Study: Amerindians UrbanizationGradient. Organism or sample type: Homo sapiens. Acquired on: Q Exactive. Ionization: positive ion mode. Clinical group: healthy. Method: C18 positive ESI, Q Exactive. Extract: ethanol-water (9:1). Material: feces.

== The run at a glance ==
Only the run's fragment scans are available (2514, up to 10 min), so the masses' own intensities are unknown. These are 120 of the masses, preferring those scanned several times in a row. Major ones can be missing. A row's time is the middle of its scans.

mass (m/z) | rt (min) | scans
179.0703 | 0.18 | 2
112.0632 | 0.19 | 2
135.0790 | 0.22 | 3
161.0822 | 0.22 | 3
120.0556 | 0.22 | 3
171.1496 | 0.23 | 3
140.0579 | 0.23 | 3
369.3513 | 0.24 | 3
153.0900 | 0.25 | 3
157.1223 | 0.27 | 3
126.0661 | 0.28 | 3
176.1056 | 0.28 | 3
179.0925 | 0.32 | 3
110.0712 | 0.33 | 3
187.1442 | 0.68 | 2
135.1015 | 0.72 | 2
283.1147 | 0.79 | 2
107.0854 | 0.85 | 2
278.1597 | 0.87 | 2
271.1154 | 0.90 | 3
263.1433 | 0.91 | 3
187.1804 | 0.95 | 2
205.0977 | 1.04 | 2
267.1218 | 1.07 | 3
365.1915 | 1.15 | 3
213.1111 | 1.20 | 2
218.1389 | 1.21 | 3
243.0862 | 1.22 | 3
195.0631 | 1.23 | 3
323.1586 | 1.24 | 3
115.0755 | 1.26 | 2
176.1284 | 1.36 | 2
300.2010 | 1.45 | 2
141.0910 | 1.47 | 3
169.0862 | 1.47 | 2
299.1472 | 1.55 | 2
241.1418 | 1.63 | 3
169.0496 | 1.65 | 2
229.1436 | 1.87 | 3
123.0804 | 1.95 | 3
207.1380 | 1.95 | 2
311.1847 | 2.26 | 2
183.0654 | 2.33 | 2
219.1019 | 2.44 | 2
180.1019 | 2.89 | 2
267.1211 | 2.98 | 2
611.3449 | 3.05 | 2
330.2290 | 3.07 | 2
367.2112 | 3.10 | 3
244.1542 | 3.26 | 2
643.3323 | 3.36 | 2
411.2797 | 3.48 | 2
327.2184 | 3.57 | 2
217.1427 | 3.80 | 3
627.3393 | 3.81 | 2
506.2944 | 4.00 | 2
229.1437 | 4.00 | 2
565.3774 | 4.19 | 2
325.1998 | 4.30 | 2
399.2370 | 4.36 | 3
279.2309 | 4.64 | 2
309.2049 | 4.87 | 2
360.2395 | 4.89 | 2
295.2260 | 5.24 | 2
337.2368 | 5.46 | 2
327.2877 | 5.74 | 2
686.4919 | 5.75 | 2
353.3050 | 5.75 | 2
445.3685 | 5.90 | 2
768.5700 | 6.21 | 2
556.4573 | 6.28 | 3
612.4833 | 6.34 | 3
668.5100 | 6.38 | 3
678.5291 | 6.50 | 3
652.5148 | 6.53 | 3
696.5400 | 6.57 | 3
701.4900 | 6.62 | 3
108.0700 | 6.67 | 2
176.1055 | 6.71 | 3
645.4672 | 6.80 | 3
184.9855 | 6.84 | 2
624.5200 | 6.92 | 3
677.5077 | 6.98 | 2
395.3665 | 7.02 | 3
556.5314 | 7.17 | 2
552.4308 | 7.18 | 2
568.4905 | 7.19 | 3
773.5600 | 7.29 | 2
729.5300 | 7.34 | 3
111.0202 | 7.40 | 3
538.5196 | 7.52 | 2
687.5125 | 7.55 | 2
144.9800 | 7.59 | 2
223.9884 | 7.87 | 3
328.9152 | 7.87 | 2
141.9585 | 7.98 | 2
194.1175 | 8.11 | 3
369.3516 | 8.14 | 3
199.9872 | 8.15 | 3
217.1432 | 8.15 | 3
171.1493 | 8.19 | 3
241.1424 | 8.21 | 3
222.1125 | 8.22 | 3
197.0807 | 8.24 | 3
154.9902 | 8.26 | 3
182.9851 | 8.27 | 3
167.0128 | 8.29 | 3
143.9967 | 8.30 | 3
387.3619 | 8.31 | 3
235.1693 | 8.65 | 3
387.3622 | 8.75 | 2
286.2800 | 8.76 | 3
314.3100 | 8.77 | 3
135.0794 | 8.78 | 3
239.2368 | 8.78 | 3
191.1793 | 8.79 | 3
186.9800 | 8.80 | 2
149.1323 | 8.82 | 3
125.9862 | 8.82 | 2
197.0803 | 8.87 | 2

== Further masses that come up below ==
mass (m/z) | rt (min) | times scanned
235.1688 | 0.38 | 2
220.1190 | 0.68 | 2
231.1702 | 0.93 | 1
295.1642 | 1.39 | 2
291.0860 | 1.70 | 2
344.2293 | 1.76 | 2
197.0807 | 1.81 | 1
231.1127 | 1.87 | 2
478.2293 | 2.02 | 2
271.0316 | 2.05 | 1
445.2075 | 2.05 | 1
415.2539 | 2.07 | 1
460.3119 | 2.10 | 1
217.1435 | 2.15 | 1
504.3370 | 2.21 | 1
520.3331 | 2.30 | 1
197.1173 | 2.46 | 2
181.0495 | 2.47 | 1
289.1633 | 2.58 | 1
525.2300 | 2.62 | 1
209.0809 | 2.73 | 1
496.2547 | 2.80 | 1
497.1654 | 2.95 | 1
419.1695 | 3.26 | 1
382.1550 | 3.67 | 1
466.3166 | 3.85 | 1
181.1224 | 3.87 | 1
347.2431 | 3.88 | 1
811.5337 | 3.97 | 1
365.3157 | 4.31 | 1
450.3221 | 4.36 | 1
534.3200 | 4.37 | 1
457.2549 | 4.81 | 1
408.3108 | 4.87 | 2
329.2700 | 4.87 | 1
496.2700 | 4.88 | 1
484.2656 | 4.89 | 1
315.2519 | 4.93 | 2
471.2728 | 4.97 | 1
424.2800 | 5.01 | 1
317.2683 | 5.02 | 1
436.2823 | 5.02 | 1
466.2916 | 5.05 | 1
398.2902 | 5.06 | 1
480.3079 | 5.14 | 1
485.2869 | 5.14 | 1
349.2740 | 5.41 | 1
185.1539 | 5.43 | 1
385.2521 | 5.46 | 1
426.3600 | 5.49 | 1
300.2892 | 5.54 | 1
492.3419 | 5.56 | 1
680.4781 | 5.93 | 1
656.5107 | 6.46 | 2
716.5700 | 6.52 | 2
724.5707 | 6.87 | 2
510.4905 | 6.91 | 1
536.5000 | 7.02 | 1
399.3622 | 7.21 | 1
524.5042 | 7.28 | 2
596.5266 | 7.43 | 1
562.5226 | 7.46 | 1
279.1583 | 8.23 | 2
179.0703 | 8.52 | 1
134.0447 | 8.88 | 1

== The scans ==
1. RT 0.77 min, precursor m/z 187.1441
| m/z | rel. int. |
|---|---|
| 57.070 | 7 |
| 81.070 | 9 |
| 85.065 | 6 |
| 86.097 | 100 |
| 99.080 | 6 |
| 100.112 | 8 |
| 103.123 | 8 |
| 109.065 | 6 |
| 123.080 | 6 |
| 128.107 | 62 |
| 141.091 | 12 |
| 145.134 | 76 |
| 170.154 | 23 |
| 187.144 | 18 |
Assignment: [M+H]+ of C9H18N2O2. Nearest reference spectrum N-(5-acetamidopentyl)acetamide, CC(=O)NCCCCCNC(C)=O; the fit is partial, so an isomer is as likely. (Carboxylic acids and derivatives).
Peaks:
86.097 C5H12N+
103.123 C5H15N2+ (C4H4O2 lost)
128.107 C7H14NO+ (C2H5NO lost)
145.134 C7H17N2O+ (C2H2O lost)
187.144 precursor

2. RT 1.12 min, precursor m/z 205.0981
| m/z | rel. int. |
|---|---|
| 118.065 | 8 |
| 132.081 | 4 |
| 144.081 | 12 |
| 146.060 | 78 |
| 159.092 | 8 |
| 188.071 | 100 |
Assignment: C11H12N2O2, seen as [M+H]+. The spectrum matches Tryptophan, NC(Cc1c[nH]c2ccccc12)C(=O)O (MSI level 2). The isomer O=C(O)CNCc1c[nH]c2ccccc12 fits about as well. Compound class: Organoheterocyclic compounds > Indoles and derivatives.
Peaks:
118.065 C8H8N+ (C3H5NO2 lost)
132.081 C9H10N+ (C2H3NO2 lost)
144.081 C10H10N+ (CH3NO2 lost)
146.060 C9H8NO+ (C2H5NO lost)
159.092 C10H11N2+ (CH2O2 lost)
188.071 C11H10NO2+ (NH3 lost)

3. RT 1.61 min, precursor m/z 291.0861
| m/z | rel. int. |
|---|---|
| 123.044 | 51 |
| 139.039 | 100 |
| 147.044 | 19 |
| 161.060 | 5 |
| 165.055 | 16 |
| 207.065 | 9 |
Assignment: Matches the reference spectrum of epicatechin. Formula C15H14O6, ion [M+H]+, structure Oc1cc(O)c2c(c1)OC(c1ccc(O)c(O)c1)C(O)C2. The spectrum does not separate it from 3`,4,4`,5,7-Pentahydroxyflavan (Oc1cc(O)c2c(c1)OC(c1ccc(O)c(O)c1)CC2O). Compound class: Flavonoids.
Peaks:
123.044 C7H7O2+
139.039 C7H7O3+
147.044 C9H7O2+
161.060 C10H9O2+
165.055 C9H9O3+
207.065 C11H11O4+ (C4H4O2 lost)

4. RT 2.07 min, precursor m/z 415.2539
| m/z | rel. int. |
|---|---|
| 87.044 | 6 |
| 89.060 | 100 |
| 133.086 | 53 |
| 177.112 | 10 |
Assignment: Tentative: Nonaethylene glycol (C18H38O10, [M+H]+), OCCOCCOCCOCCOCCOCCOCCOCCOCCO, or a close isomer. Belongs to Organic oxygen compounds / Organooxygen compounds.
Peaks:
87.044 C4H7O2+
89.060 C4H9O2+
177.112 C8H17O4+

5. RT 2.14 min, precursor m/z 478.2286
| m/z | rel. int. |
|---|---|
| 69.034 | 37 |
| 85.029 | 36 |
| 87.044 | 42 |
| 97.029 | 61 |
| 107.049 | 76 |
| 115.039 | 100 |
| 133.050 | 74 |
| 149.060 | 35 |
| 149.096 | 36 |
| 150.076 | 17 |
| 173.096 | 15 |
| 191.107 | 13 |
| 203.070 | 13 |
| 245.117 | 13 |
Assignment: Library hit: CC(CCc1ccc(O)cc1)OC1OC(COC2OCC(O)(CO)C2O)C(O)C(O)C1O; C21H32O11; [M+NH4]+. Regioisomers cannot be ruled out by MS2. (Lipids and lipid-like molecules / Fatty Acyls).
Peaks:
69.034 C4H5O+
85.029 C4H5O2+
87.044 C4H7O2+
97.029 C5H5O2+
107.049 C7H7O+
115.039 C5H7O3+
133.050 C5H9O4+
149.060 C9H9O2+
149.096 C10H13O+
150.076 C5H12NO4+
173.096 C12H13O+
191.107 C12H15O2+
203.070 C12H11O3+
245.117 C15H17O3+

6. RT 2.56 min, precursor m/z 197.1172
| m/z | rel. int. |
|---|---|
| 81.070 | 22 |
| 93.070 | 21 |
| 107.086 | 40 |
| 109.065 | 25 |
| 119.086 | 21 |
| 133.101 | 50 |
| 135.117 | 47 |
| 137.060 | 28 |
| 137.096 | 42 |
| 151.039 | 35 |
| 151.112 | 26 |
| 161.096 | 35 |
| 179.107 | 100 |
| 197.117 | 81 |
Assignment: [M+H]+ of C11H16O3, probably Loliolide, CC1(C)CC(O)CC2(C)OC(=O)C=C12. (p = 0.81). Class: Benzofurans.
Peaks:
81.070 C6H9+
93.070 C7H9+
107.086 C8H11+ (C3H6O3 lost)
109.065 C7H9O+ (C4H8O2 lost)
119.086 C9H11+ (C2H6O3 lost)
135.117 C10H15+ (CH2O3 lost)
137.060 C8H9O2+ (C3H8O lost)
137.096 C9H13O+ (C2H4O2 lost)
151.112 C10H15O+ (CH2O2 lost)
161.096 C11H13O+ (2 H2O lost)
179.107 C11H15O2+ (H2O lost)
197.117 precursor
Chance of each structure for C11H16O3 [M+H]+:
Loliolide, CC1(C)CC(O)CC2(C)OC(=O)C=C12 81%
not listed 19%

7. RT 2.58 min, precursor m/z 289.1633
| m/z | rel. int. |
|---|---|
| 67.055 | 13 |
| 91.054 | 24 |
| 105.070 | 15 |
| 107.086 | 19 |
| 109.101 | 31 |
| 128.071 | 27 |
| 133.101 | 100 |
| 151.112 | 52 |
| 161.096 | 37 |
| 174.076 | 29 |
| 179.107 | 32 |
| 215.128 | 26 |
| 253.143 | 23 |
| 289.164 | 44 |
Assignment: A weak lead: MG 11:2;O2, C14H24O6, [M+H]+. (p = 0.55).
Peaks:
67.055 C5H7+
91.054 C7H7+
105.070 C8H9+
107.086 C8H11+
109.101 C8H13+
151.112 C10H15O+
161.096 C11H13O+
179.107 C11H15O2+
215.128 C11H19O4+ (C3H6O2 lost)
253.143 C14H21O4+ (2 H2O lost)
289.164 precursor

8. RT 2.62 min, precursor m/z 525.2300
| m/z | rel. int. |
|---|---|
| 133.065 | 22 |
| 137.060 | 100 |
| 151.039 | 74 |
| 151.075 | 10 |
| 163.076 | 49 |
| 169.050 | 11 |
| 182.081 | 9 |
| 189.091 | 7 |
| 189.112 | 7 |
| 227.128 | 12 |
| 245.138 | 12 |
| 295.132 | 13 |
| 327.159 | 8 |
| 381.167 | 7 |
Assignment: [M+H]+ of C26H36O11; a weak lead is Secoisolariciresinol monoglucoside, COc1cc(CC(CO)C(COC2OC(CO)C(O)C(O)C2O)Cc2ccc(O)c(OC)c2)ccc1O or something close to it. (p = 0.50). Class: Lignan glycosides.
Peaks:
133.065 C9H9O+
137.060 C8H9O2+
151.039 C8H7O3+
151.075 C9H11O2+
163.076 C10H11O2+
169.050 C8H9O4+
189.091 C12H13O2+
189.112 C9H17O4+
227.128 C12H19O4+
245.138 C12H21O5+
327.159 C20H23O4+
Chance of each structure for C26H36O11 [M+H]+:
Secoisolariciresinol monoglucoside, COc1cc(CC(CO)C(COC2OC(CO)C(O)C(O)C2O)Cc2ccc(O)c(OC)c2)ccc1O 27%
not listed 73%

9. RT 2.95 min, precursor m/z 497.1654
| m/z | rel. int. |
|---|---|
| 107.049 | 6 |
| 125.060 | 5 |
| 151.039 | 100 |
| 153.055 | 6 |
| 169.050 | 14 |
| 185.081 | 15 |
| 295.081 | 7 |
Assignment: [M+H]+ of C23H28O12; a weak lead is COc1cc(C(=O)OCC2OC(Oc3cc(OC)c(OC)c(OC)c3)C(O)C(O)C2O)ccc1O or something close to it. (p = 0.53). Class: Tannins.
Peaks:
107.049 C7H7O+
125.060 C7H9O2+
151.039 C8H7O3+
153.055 C8H9O3+
169.050 C8H9O4+
185.081 C9H13O4+
295.081 C14H15O7+

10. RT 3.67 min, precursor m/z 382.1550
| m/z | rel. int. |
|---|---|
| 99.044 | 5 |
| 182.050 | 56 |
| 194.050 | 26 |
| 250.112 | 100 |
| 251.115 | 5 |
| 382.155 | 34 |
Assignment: [M+H]+ of C16H23N5O4S, probably CSc1nc(NCC=C(C)C)c2ncn(C3OC(CO)C(O)C3O)c2n1. (p = 0.73). Class: Purine nucleosides.
Peaks:
99.044 C5H7O2+
182.050 C6H8N5S+
194.050 C7H8N5S+
250.112 C11H16N5S+ (piece *n1cnc2c(NCC=C(C)C)nc(SC)nc21)
382.155 precursor
Chance of each structure for C16H23N5O4S [M+H]+:
CSc1nc(NCC=C(C)C)c2ncn(C3OC(CO)C(O)C3O)c2n1 73%
not listed 27%

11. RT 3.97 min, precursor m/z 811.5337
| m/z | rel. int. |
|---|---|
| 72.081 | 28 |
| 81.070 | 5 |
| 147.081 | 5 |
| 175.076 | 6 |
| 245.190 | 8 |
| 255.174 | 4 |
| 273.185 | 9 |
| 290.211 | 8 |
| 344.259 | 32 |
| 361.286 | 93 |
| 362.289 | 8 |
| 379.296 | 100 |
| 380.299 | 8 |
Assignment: [2M+Na]+ of C23H38O5; a weak lead is Norcholic acid, CC(CC(=O)O)C1CCC2C3C(O)CC4CC(O)CCC4(C)C3CC(O)C12C or something close to it. Another ion of the same compound would help confirm this. (p = 0.57).
Peaks:
81.070 C6H9+
147.081 C10H11O+
175.076 C11H11O2+
245.190 C17H25O+
255.174 C18H23O+
273.185 C18H25O2+
379.296 C25H40NaO+

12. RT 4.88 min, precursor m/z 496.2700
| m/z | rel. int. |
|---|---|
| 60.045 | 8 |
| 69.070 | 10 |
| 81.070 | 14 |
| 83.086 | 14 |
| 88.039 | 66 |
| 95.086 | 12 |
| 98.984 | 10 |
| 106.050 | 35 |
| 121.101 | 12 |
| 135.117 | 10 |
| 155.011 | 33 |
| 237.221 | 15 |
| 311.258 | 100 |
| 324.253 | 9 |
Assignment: A weak lead: LPS 16:1, C22H42NO9P, [M+H]+. (p = 0.53).
Peaks:
60.045 C2H6NO+
69.070 C5H9+
81.070 C6H9+
83.086 C6H11+
88.039 C3H6NO2+
95.086 C7H11+
98.984 H4O4P+
106.050 C3H8NO3+
135.117 C10H15+
155.011 C3H8O5P+
237.221 C16H29O+
311.258 C19H35O3+
324.253 C19H34NO3+

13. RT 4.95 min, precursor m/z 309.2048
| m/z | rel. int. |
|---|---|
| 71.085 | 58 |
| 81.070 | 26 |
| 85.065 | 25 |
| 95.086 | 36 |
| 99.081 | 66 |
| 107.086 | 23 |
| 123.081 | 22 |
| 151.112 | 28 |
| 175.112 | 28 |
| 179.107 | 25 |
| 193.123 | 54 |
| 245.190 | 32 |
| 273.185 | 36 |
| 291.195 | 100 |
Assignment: A weak lead: FA 18:4;O2, C18H28O4, [M+H]+. (p = 0.68).
Peaks:
71.085 C5H11+
81.070 C6H9+
85.065 C5H9O+
95.086 C7H11+
99.081 C6H11O+
107.086 C8H11+
151.112 C10H15O+
175.112 C12H15O+
179.107 C11H15O2+
193.123 C12H17O2+
245.190 C17H25O+ (CH2O2 + H2O lost)
273.185 C18H25O2+ (2 H2O lost)
291.195 C18H27O3+ (H2O lost)

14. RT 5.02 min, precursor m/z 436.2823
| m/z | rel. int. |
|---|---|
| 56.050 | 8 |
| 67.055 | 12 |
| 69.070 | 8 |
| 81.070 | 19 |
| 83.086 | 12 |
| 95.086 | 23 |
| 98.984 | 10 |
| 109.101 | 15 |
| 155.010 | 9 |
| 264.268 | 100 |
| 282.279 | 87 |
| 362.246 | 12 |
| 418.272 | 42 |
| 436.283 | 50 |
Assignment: Probably LPE O-16:2, C21H42NO6P, as [M+H]+. (p = 0.75).
Peaks:
56.050 C3H6N+
67.055 C5H7+
69.070 C5H9+
81.070 C6H9+
83.086 C6H11+
95.086 C7H11+
98.984 H4O4P+
109.101 C8H13+
155.010 C3H8O5P+
264.268 C18H34N+
282.279 C18H36NO+
362.246 C18H37NO4P+ (C3H6O2 lost)
418.272 C21H41NO5P+ (H2O lost)
436.283 precursor

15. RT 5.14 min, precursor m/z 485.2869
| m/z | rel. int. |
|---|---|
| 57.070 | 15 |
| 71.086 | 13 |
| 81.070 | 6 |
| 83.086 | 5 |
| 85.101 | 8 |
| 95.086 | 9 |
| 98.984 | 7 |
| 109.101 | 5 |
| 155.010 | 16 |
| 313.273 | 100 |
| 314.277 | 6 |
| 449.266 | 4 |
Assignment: C22H45O9P, [M+H]+: LPG 16:0 or an isomer (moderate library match). (lysophosphatidylglycerol).
Peaks:
109.101 C8H13+
155.010 C3H8O5P+
313.273 C19H37O3+
449.266 C22H42O7P+ (2 H2O lost)

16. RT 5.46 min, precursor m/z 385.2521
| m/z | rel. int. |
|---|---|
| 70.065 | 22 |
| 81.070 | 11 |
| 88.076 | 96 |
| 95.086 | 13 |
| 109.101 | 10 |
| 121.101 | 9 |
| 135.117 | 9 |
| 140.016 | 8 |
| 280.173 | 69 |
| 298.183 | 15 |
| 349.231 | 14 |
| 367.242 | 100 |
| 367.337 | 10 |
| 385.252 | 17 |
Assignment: [M+H]+ of C20H36N2O3S; best candidate, uncertain: Ibutilide, CCCCCCCN(CC)CCCC(O)c1ccc(NS(C)(=O)=O)cc1. (p = 0.56).
Peaks:
70.065 C4H8N+
81.070 C6H9+
88.076 C4H10NO+
95.086 C7H11+
109.101 C8H13+
135.117 C10H15+
140.016 C6H6NOS+
280.173 C16H26NOS+
298.183 C16H28NO2S+ (C4H9NO lost)
349.231 C20H33N2OS+ (2 H2O lost)
367.242 C20H35N2O2S+ (H2O lost)
385.252 precursor
Chance of each structure for C20H36N2O3S [M+H]+:
Ibutilide, CCCCCCCN(CC)CCCC(O)c1ccc(NS(C)(=O)=O)cc1 56%
not listed 44%

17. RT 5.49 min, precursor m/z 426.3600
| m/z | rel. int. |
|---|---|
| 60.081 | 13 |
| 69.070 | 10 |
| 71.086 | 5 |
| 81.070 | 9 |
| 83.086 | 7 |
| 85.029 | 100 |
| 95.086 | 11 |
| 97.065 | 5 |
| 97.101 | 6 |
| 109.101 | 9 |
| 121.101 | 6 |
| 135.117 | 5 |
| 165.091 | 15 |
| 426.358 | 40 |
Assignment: Level 3: CAR 18:1 | C25H47NO4 | [M+H]+.
Peaks:
60.081 C3H10N+
69.070 C5H9+
71.086 C5H11+
81.070 C6H9+
83.086 C6H11+
85.029 C4H5O2+
95.086 C7H11+
97.065 C6H9O+
97.101 C7H13+
109.101 C8H13+
135.117 C10H15+
165.091 C10H13O2+
426.358 precursor

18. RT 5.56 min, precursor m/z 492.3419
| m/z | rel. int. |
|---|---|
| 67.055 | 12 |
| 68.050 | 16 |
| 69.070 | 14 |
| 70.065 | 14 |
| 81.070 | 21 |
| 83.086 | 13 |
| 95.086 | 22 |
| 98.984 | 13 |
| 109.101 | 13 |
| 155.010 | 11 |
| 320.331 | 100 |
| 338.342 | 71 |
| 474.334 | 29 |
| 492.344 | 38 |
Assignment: Probably LPE O-20:2, C25H50NO6P, as [M+H]+. (p = 0.78).
Peaks:
67.055 C5H7+
68.050 C4H6N+
69.070 C5H9+
70.065 C4H8N+
81.070 C6H9+
83.086 C6H11+
95.086 C7H11+
98.984 H4O4P+
109.101 C8H13+
155.010 C3H8O5P+
320.331 C22H42N+
338.342 C22H44NO+
474.334 C25H49NO5P+ (H2O lost)
492.344 precursor

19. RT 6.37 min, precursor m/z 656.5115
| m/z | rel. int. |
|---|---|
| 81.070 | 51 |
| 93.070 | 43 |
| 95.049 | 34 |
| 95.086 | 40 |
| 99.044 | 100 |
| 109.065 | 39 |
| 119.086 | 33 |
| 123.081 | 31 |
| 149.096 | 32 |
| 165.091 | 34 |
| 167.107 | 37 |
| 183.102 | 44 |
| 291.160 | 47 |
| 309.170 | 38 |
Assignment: [M+NH4]+ of C37H66O8; a weak lead is Squamostatin-A, CCCCCCC(O)CCCC(O)C1CCC(C(O)CCC(O)C2CCC(CCCCCCCCCC3=CC(C)OC3=O)O2)O1 or something close to it. (p = 0.51). Class: Fatty Acyls.
Peaks:
81.070 C6H9+
93.070 C7H9+
95.049 C6H7O+
95.086 C7H11+
99.044 C5H7O2+
109.065 C7H9O+
119.086 C9H11+
149.096 C10H13O+
165.091 C10H13O2+
167.107 C10H15O2+
183.102 C10H15O3+
291.160 C17H23O4+
309.170 C17H25O5+

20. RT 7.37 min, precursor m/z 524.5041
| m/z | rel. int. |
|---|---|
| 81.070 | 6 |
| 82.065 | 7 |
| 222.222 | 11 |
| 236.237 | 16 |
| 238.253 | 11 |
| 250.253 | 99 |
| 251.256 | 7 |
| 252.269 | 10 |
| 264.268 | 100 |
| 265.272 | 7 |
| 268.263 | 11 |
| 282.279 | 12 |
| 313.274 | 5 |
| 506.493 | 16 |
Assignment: [M+H]+ of Cer 33:1;O2, C33H65NO3 (rule-based lipid annotation).
Peaks:
81.070 C6H9+
82.065 C5H8N+
222.222 C15H28N+
236.237 C16H30N+
238.253 C16H32N+
250.253 C17H32N+
252.269 C17H34N+
264.268 C18H34N+
268.263 C17H34NO+
282.279 C18H36NO+
313.274 C19H37O3+
506.493 C33H64NO2+ (H2O lost)

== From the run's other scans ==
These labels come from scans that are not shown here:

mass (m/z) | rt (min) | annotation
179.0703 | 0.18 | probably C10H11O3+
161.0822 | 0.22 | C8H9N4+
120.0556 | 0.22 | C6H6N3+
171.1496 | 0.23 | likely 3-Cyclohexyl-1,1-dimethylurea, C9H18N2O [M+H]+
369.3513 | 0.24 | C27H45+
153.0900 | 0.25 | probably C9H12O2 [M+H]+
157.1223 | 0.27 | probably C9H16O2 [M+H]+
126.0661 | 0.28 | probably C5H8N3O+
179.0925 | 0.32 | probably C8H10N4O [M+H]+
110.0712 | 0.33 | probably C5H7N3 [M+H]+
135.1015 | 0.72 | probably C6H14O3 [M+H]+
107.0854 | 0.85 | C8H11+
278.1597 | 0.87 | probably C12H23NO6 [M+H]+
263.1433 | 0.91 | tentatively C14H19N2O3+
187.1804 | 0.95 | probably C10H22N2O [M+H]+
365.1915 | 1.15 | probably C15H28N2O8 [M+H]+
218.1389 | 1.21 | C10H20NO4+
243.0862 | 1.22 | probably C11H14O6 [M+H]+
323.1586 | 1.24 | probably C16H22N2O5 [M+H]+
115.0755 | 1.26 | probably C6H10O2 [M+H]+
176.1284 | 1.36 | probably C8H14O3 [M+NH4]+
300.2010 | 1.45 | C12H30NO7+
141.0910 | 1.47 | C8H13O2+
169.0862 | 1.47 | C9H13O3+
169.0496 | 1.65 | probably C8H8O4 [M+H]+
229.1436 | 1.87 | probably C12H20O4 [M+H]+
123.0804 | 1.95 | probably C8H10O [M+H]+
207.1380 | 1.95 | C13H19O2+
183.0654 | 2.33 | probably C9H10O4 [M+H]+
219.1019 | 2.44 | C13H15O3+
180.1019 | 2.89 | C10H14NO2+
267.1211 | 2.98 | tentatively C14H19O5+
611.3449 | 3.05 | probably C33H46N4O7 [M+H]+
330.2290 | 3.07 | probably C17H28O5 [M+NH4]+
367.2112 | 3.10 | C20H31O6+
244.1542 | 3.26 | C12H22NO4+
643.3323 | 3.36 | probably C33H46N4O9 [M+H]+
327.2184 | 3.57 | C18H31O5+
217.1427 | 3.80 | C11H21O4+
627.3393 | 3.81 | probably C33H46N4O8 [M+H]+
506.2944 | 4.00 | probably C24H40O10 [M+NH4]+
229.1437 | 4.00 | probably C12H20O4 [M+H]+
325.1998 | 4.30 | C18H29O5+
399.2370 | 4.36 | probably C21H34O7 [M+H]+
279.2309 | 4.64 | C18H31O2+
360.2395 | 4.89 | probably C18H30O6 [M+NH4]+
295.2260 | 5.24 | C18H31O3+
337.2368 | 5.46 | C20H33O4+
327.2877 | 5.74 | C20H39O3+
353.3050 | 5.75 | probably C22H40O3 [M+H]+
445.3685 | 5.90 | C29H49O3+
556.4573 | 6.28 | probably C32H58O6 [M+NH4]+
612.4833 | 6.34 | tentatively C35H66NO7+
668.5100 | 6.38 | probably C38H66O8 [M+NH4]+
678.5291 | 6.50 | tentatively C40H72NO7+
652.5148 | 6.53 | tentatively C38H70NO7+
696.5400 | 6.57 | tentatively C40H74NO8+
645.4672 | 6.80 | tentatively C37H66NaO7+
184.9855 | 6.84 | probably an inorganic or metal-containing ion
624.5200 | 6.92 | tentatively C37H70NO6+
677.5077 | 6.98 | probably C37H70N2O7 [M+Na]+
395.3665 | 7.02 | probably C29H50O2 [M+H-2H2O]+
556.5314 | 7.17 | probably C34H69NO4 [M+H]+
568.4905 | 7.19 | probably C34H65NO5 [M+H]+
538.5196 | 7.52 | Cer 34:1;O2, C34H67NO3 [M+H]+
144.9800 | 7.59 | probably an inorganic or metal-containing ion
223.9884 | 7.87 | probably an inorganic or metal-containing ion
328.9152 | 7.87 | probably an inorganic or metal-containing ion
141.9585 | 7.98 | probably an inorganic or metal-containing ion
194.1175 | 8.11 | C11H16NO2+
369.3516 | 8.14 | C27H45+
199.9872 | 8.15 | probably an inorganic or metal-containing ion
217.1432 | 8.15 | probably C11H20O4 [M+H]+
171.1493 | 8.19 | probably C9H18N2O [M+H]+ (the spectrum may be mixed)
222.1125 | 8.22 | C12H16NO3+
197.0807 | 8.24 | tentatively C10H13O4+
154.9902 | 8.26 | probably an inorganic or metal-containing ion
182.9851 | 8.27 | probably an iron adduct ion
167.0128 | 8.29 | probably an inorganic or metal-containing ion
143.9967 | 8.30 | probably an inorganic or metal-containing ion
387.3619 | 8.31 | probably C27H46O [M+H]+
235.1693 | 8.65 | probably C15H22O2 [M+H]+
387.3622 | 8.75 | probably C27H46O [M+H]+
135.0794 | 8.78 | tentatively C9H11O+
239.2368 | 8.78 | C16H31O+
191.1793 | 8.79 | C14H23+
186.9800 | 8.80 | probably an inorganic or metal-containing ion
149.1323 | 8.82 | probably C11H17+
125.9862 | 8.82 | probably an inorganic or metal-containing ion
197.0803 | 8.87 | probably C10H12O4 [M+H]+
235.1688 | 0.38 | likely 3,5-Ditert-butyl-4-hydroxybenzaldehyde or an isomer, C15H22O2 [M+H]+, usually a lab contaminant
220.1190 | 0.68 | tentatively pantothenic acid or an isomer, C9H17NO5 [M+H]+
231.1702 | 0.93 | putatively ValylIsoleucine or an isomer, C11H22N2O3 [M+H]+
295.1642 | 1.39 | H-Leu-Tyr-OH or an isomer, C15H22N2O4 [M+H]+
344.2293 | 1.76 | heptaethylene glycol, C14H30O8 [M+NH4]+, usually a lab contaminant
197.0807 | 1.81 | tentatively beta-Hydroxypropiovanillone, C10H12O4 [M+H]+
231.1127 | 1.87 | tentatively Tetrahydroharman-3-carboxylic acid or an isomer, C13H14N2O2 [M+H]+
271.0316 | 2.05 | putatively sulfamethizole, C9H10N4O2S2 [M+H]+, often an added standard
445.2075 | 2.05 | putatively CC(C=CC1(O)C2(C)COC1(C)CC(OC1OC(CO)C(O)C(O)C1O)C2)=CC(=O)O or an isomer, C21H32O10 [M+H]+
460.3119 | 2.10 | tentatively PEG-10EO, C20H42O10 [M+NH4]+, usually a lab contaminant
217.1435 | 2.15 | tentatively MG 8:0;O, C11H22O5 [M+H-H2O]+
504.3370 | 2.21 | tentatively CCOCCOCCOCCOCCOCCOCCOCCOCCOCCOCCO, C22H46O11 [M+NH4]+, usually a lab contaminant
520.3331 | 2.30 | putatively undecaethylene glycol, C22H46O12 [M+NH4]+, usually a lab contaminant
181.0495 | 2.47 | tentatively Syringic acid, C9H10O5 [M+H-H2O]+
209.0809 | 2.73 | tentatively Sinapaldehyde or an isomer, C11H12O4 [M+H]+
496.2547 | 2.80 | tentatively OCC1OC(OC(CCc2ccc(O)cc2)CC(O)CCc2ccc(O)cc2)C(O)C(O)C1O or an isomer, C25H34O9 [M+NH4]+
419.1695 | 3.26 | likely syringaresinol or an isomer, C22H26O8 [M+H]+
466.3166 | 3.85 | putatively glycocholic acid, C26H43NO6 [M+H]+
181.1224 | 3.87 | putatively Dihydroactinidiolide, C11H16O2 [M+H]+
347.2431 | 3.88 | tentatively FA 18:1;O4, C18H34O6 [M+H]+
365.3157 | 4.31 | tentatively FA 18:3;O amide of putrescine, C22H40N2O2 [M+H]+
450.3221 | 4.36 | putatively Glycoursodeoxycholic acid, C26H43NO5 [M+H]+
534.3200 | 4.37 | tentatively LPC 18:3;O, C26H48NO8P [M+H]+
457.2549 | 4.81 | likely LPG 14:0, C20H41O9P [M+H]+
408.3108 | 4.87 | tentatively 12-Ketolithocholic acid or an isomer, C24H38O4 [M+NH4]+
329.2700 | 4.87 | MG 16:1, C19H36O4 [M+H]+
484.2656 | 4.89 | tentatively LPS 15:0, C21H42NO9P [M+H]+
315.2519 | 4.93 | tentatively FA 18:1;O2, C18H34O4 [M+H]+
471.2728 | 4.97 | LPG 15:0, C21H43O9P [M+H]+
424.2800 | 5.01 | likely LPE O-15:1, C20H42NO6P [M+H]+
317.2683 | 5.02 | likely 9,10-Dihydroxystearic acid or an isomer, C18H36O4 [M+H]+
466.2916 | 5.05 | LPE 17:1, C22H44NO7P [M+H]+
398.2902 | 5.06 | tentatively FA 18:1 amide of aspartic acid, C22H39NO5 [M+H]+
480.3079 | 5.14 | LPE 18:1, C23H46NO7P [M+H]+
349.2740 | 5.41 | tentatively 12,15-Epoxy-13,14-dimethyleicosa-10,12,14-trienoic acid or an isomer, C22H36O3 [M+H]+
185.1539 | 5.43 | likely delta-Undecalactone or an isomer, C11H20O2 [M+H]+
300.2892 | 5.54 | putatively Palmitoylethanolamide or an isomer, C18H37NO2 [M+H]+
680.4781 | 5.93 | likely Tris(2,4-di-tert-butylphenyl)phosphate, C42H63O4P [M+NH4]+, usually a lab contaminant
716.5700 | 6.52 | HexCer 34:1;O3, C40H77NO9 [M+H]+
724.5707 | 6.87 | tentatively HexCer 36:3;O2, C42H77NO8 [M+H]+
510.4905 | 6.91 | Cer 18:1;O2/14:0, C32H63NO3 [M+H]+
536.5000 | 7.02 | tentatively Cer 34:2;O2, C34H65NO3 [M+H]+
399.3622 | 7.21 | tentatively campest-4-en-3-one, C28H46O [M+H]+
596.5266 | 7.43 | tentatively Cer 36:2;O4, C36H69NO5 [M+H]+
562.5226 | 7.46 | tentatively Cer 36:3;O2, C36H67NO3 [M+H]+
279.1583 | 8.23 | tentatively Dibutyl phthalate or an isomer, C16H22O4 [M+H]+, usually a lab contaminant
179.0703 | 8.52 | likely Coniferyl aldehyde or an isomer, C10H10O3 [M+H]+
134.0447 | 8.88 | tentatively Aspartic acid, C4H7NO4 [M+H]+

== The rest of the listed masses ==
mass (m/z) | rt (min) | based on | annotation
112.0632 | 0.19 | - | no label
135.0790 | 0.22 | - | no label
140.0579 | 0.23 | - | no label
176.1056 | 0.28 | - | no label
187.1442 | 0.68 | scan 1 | tentatively N-(5-acetamidopentyl)acetamide or an isomer, C9H18N2O2 [M+H]+
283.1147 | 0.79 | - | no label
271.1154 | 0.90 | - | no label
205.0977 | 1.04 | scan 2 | putatively Tryptophan or an isomer, C11H12N2O2 [M+H]+
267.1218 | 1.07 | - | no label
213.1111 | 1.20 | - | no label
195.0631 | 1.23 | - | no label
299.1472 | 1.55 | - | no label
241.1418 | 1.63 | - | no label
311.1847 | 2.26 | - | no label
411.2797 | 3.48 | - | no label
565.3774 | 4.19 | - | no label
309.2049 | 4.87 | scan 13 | tentatively FA 18:4;O2, C18H28O4 [M+H]+
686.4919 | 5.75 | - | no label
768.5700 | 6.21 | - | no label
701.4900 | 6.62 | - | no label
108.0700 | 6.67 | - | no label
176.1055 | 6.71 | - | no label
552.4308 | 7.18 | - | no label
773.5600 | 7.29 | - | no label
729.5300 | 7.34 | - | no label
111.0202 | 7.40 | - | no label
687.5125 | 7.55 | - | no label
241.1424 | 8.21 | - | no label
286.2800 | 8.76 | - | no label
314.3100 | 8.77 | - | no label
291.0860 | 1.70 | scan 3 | putatively epicatechin or an isomer, C15H14O6 [M+H]+
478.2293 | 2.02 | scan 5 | putatively CC(CCc1ccc(O)cc1)OC1OC(COC2OCC(O)(CO)C2O)C(O)C(O)C1O or an isomer, C21H32O11 [M+NH4]+
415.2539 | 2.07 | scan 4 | tentatively Nonaethylene glycol or an isomer, C18H38O10 [M+H]+, usually a lab contaminant
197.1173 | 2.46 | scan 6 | likely Loliolide, C11H16O3 [M+H]+
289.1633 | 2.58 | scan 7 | tentatively MG 11:2;O2, C14H24O6 [M+H]+
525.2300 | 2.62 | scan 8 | tentatively Secoisolariciresinol monoglucoside or an isomer, C26H36O11 [M+H]+
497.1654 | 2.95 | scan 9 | tentatively COc1cc(C(=O)OCC2OC(Oc3cc(OC)c(OC)c(OC)c3)C(O)C(O)C2O)ccc1O or an isomer, C23H28O12 [M+H]+
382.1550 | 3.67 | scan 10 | likely CSc1nc(NCC=C(C)C)c2ncn(C3OC(CO)C(O)C3O)c2n1, C16H23N5O4S [M+H]+
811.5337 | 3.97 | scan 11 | tentatively Norcholic acid or an isomer, C23H38O5 [2M+Na]+
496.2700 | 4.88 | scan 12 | tentatively LPS 16:1, C22H42NO9P [M+H]+
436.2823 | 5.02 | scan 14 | likely LPE O-16:2, C21H42NO6P [M+H]+
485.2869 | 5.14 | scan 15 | tentatively LPG 16:0 or an isomer, C22H45O9P [M+H]+
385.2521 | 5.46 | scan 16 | tentatively Ibutilide, C20H36N2O3S [M+H]+
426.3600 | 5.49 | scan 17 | CAR 18:1, C25H47NO4 [M+H]+
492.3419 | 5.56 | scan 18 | likely LPE O-20:2, C25H50NO6P [M+H]+
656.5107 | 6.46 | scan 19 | tentatively Squamostatin-A or an isomer, C37H66O8 [M+NH4]+
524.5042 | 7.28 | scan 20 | Cer 33:1;O2, C33H65NO3 [M+H]+

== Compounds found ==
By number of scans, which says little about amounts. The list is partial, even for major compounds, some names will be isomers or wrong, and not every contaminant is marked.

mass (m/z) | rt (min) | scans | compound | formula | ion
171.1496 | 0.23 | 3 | likely 3-Cyclohexyl-1,1-dimethylurea | C9H18N2O | [M+H]+
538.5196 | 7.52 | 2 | Cer 34:1;O2 | C34H67NO3 | [M+H]+
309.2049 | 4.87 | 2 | tentatively FA 18:4;O2 | C18H28O4 | [M+H]+
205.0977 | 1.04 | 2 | putatively Tryptophan or an isomer | C11H12N2O2 | [M+H]+
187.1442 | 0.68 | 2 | tentatively N-(5-acetamidopentyl)acetamide or an isomer | C9H18N2O2 | [M+H]+
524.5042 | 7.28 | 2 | Cer 33:1;O2 | C33H65NO3 | [M+H]+
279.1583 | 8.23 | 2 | tentatively Dibutyl phthalate or an isomer, usually a lab contaminant | C16H22O4 | [M+H]+
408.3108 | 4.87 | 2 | tentatively 12-Ketolithocholic acid or an isomer | C24H38O4 | [M+NH4]+
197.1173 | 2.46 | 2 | likely Loliolide | C11H16O3 | [M+H]+
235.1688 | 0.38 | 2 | likely 3,5-Ditert-butyl-4-hydroxybenzaldehyde or an isomer, usually a lab contaminant | C15H22O2 | [M+H]+
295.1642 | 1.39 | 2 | H-Leu-Tyr-OH or an isomer | C15H22N2O4 | [M+H]+
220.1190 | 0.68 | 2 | tentatively pantothenic acid or an isomer | C9H17NO5 | [M+H]+
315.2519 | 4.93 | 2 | tentatively FA 18:1;O2 | C18H34O4 | [M+H]+
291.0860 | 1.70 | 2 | putatively epicatechin or an isomer | C15H14O6 | [M+H]+
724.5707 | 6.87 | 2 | tentatively HexCer 36:3;O2 | C42H77NO8 | [M+H]+
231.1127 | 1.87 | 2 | tentatively Tetrahydroharman-3-carboxylic acid or an isomer | C13H14N2O2 | [M+H]+
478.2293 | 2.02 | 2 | putatively CC(CCc1ccc(O)cc1)OC1OC(COC2OCC(O)(CO)C2O)C(O)C(O)C1O or an isomer | C21H32O11 | [M+NH4]+
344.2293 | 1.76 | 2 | heptaethylene glycol, usually a lab contaminant | C14H30O8 | [M+NH4]+
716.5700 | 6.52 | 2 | HexCer 34:1;O3 | C40H77NO9 | [M+H]+
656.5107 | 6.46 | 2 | tentatively Squamostatin-A or an isomer | C37H66O8 | [M+NH4]+
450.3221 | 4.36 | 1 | putatively Glycoursodeoxycholic acid | C26H43NO5 | [M+H]+
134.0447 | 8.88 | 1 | tentatively Aspartic acid | C4H7NO4 | [M+H]+
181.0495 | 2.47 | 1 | tentatively Syringic acid | C9H10O5 | [M+H-H2O]+
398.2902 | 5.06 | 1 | tentatively FA 18:1 amide of aspartic acid | C22H39NO5 | [M+H]+
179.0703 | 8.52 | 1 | likely Coniferyl aldehyde or an isomer | C10H10O3 | [M+H]+
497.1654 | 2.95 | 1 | tentatively COc1cc(C(=O)OCC2OC(Oc3cc(OC)c(OC)c(OC)c3)C(O)C(O)C2O)ccc1O or an isomer | C23H28O12 | [M+H]+
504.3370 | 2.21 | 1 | tentatively CCOCCOCCOCCOCCOCCOCCOCCOCCOCCOCCO, usually a lab contaminant | C22H46O11 | [M+NH4]+
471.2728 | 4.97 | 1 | LPG 15:0 | C21H43O9P | [M+H]+
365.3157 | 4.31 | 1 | tentatively FA 18:3;O amide of putrescine | C22H40N2O2 | [M+H]+
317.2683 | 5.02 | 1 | likely 9,10-Dihydroxystearic acid or an isomer | C18H36O4 | [M+H]+
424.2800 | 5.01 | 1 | likely LPE O-15:1 | C20H42NO6P | [M+H]+
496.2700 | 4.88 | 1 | tentatively LPS 16:1 | C22H42NO9P | [M+H]+
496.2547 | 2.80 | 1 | tentatively OCC1OC(OC(CCc2ccc(O)cc2)CC(O)CCc2ccc(O)cc2)C(O)C(O)C1O or an isomer | C25H34O9 | [M+NH4]+
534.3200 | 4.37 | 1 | tentatively LPC 18:3;O | C26H48NO8P | [M+H]+
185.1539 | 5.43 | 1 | likely delta-Undecalactone or an isomer | C11H20O2 | [M+H]+
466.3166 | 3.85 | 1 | putatively glycocholic acid | C26H43NO6 | [M+H]+
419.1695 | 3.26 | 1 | likely syringaresinol or an isomer | C22H26O8 | [M+H]+
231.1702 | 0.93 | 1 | putatively ValylIsoleucine or an isomer | C11H22N2O3 | [M+H]+
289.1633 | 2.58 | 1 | tentatively MG 11:2;O2 | C14H24O6 | [M+H]+
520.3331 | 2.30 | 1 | putatively undecaethylene glycol, usually a lab contaminant | C22H46O12 | [M+NH4]+
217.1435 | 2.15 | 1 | tentatively MG 8:0;O | C11H22O5 | [M+H-H2O]+
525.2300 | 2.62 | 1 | tentatively Secoisolariciresinol monoglucoside or an isomer | C26H36O11 | [M+H]+
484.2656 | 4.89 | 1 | tentatively LPS 15:0 | C21H42NO9P | [M+H]+
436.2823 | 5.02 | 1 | likely LPE O-16:2 | C21H42NO6P | [M+H]+
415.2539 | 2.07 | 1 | tentatively Nonaethylene glycol or an isomer, usually a lab contaminant | C18H38O10 | [M+H]+
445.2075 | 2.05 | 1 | putatively CC(C=CC1(O)C2(C)COC1(C)CC(OC1OC(CO)C(O)C(O)C1O)C2)=CC(=O)O or an isomer | C21H32O10 | [M+H]+
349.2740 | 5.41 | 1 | tentatively 12,15-Epoxy-13,14-dimethyleicosa-10,12,14-trienoic acid or an isomer | C22H36O3 | [M+H]+
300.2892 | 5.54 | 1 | putatively Palmitoylethanolamide or an isomer | C18H37NO2 | [M+H]+
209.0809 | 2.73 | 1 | tentatively Sinapaldehyde or an isomer | C11H12O4 | [M+H]+
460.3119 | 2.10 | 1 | tentatively PEG-10EO, usually a lab contaminant | C20H42O10 | [M+NH4]+
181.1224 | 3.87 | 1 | putatively Dihydroactinidiolide | C11H16O2 | [M+H]+
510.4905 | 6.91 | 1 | Cer 18:1;O2/14:0 | C32H63NO3 | [M+H]+
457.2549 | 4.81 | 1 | likely LPG 14:0 | C20H41O9P | [M+H]+
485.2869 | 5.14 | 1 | tentatively LPG 16:0 or an isomer | C22H45O9P | [M+H]+
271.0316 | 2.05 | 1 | putatively sulfamethizole, often an added standard | C9H10N4O2S2 | [M+H]+
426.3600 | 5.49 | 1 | CAR 18:1 | C25H47NO4 | [M+H]+
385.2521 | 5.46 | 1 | tentatively Ibutilide | C20H36N2O3S | [M+H]+
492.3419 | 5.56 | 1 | likely LPE O-20:2 | C25H50NO6P | [M+H]+
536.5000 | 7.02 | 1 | tentatively Cer 34:2;O2 | C34H65NO3 | [M+H]+
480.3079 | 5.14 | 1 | LPE 18:1 | C23H46NO7P | [M+H]+
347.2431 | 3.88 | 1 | tentatively FA 18:1;O4 | C18H34O6 | [M+H]+
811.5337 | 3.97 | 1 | tentatively Norcholic acid or an isomer | C23H38O5 | [2M+Na]+
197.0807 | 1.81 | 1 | tentatively beta-Hydroxypropiovanillone | C10H12O4 | [M+H]+
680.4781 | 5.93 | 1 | likely Tris(2,4-di-tert-butylphenyl)phosphate, usually a lab contaminant | C42H63O4P | [M+NH4]+
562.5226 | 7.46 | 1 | tentatively Cer 36:3;O2 | C36H67NO3 | [M+H]+
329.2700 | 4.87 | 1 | MG 16:1 | C19H36O4 | [M+H]+
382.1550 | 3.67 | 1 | likely CSc1nc(NCC=C(C)C)c2ncn(C3OC(CO)C(O)C3O)c2n1 | C16H23N5O4S | [M+H]+
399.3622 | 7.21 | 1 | tentatively campest-4-en-3-one | C28H46O | [M+H]+
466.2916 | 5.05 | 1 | LPE 17:1 | C22H44NO7P | [M+H]+
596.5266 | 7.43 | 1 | tentatively Cer 36:2;O4 | C36H69NO5 | [M+H]+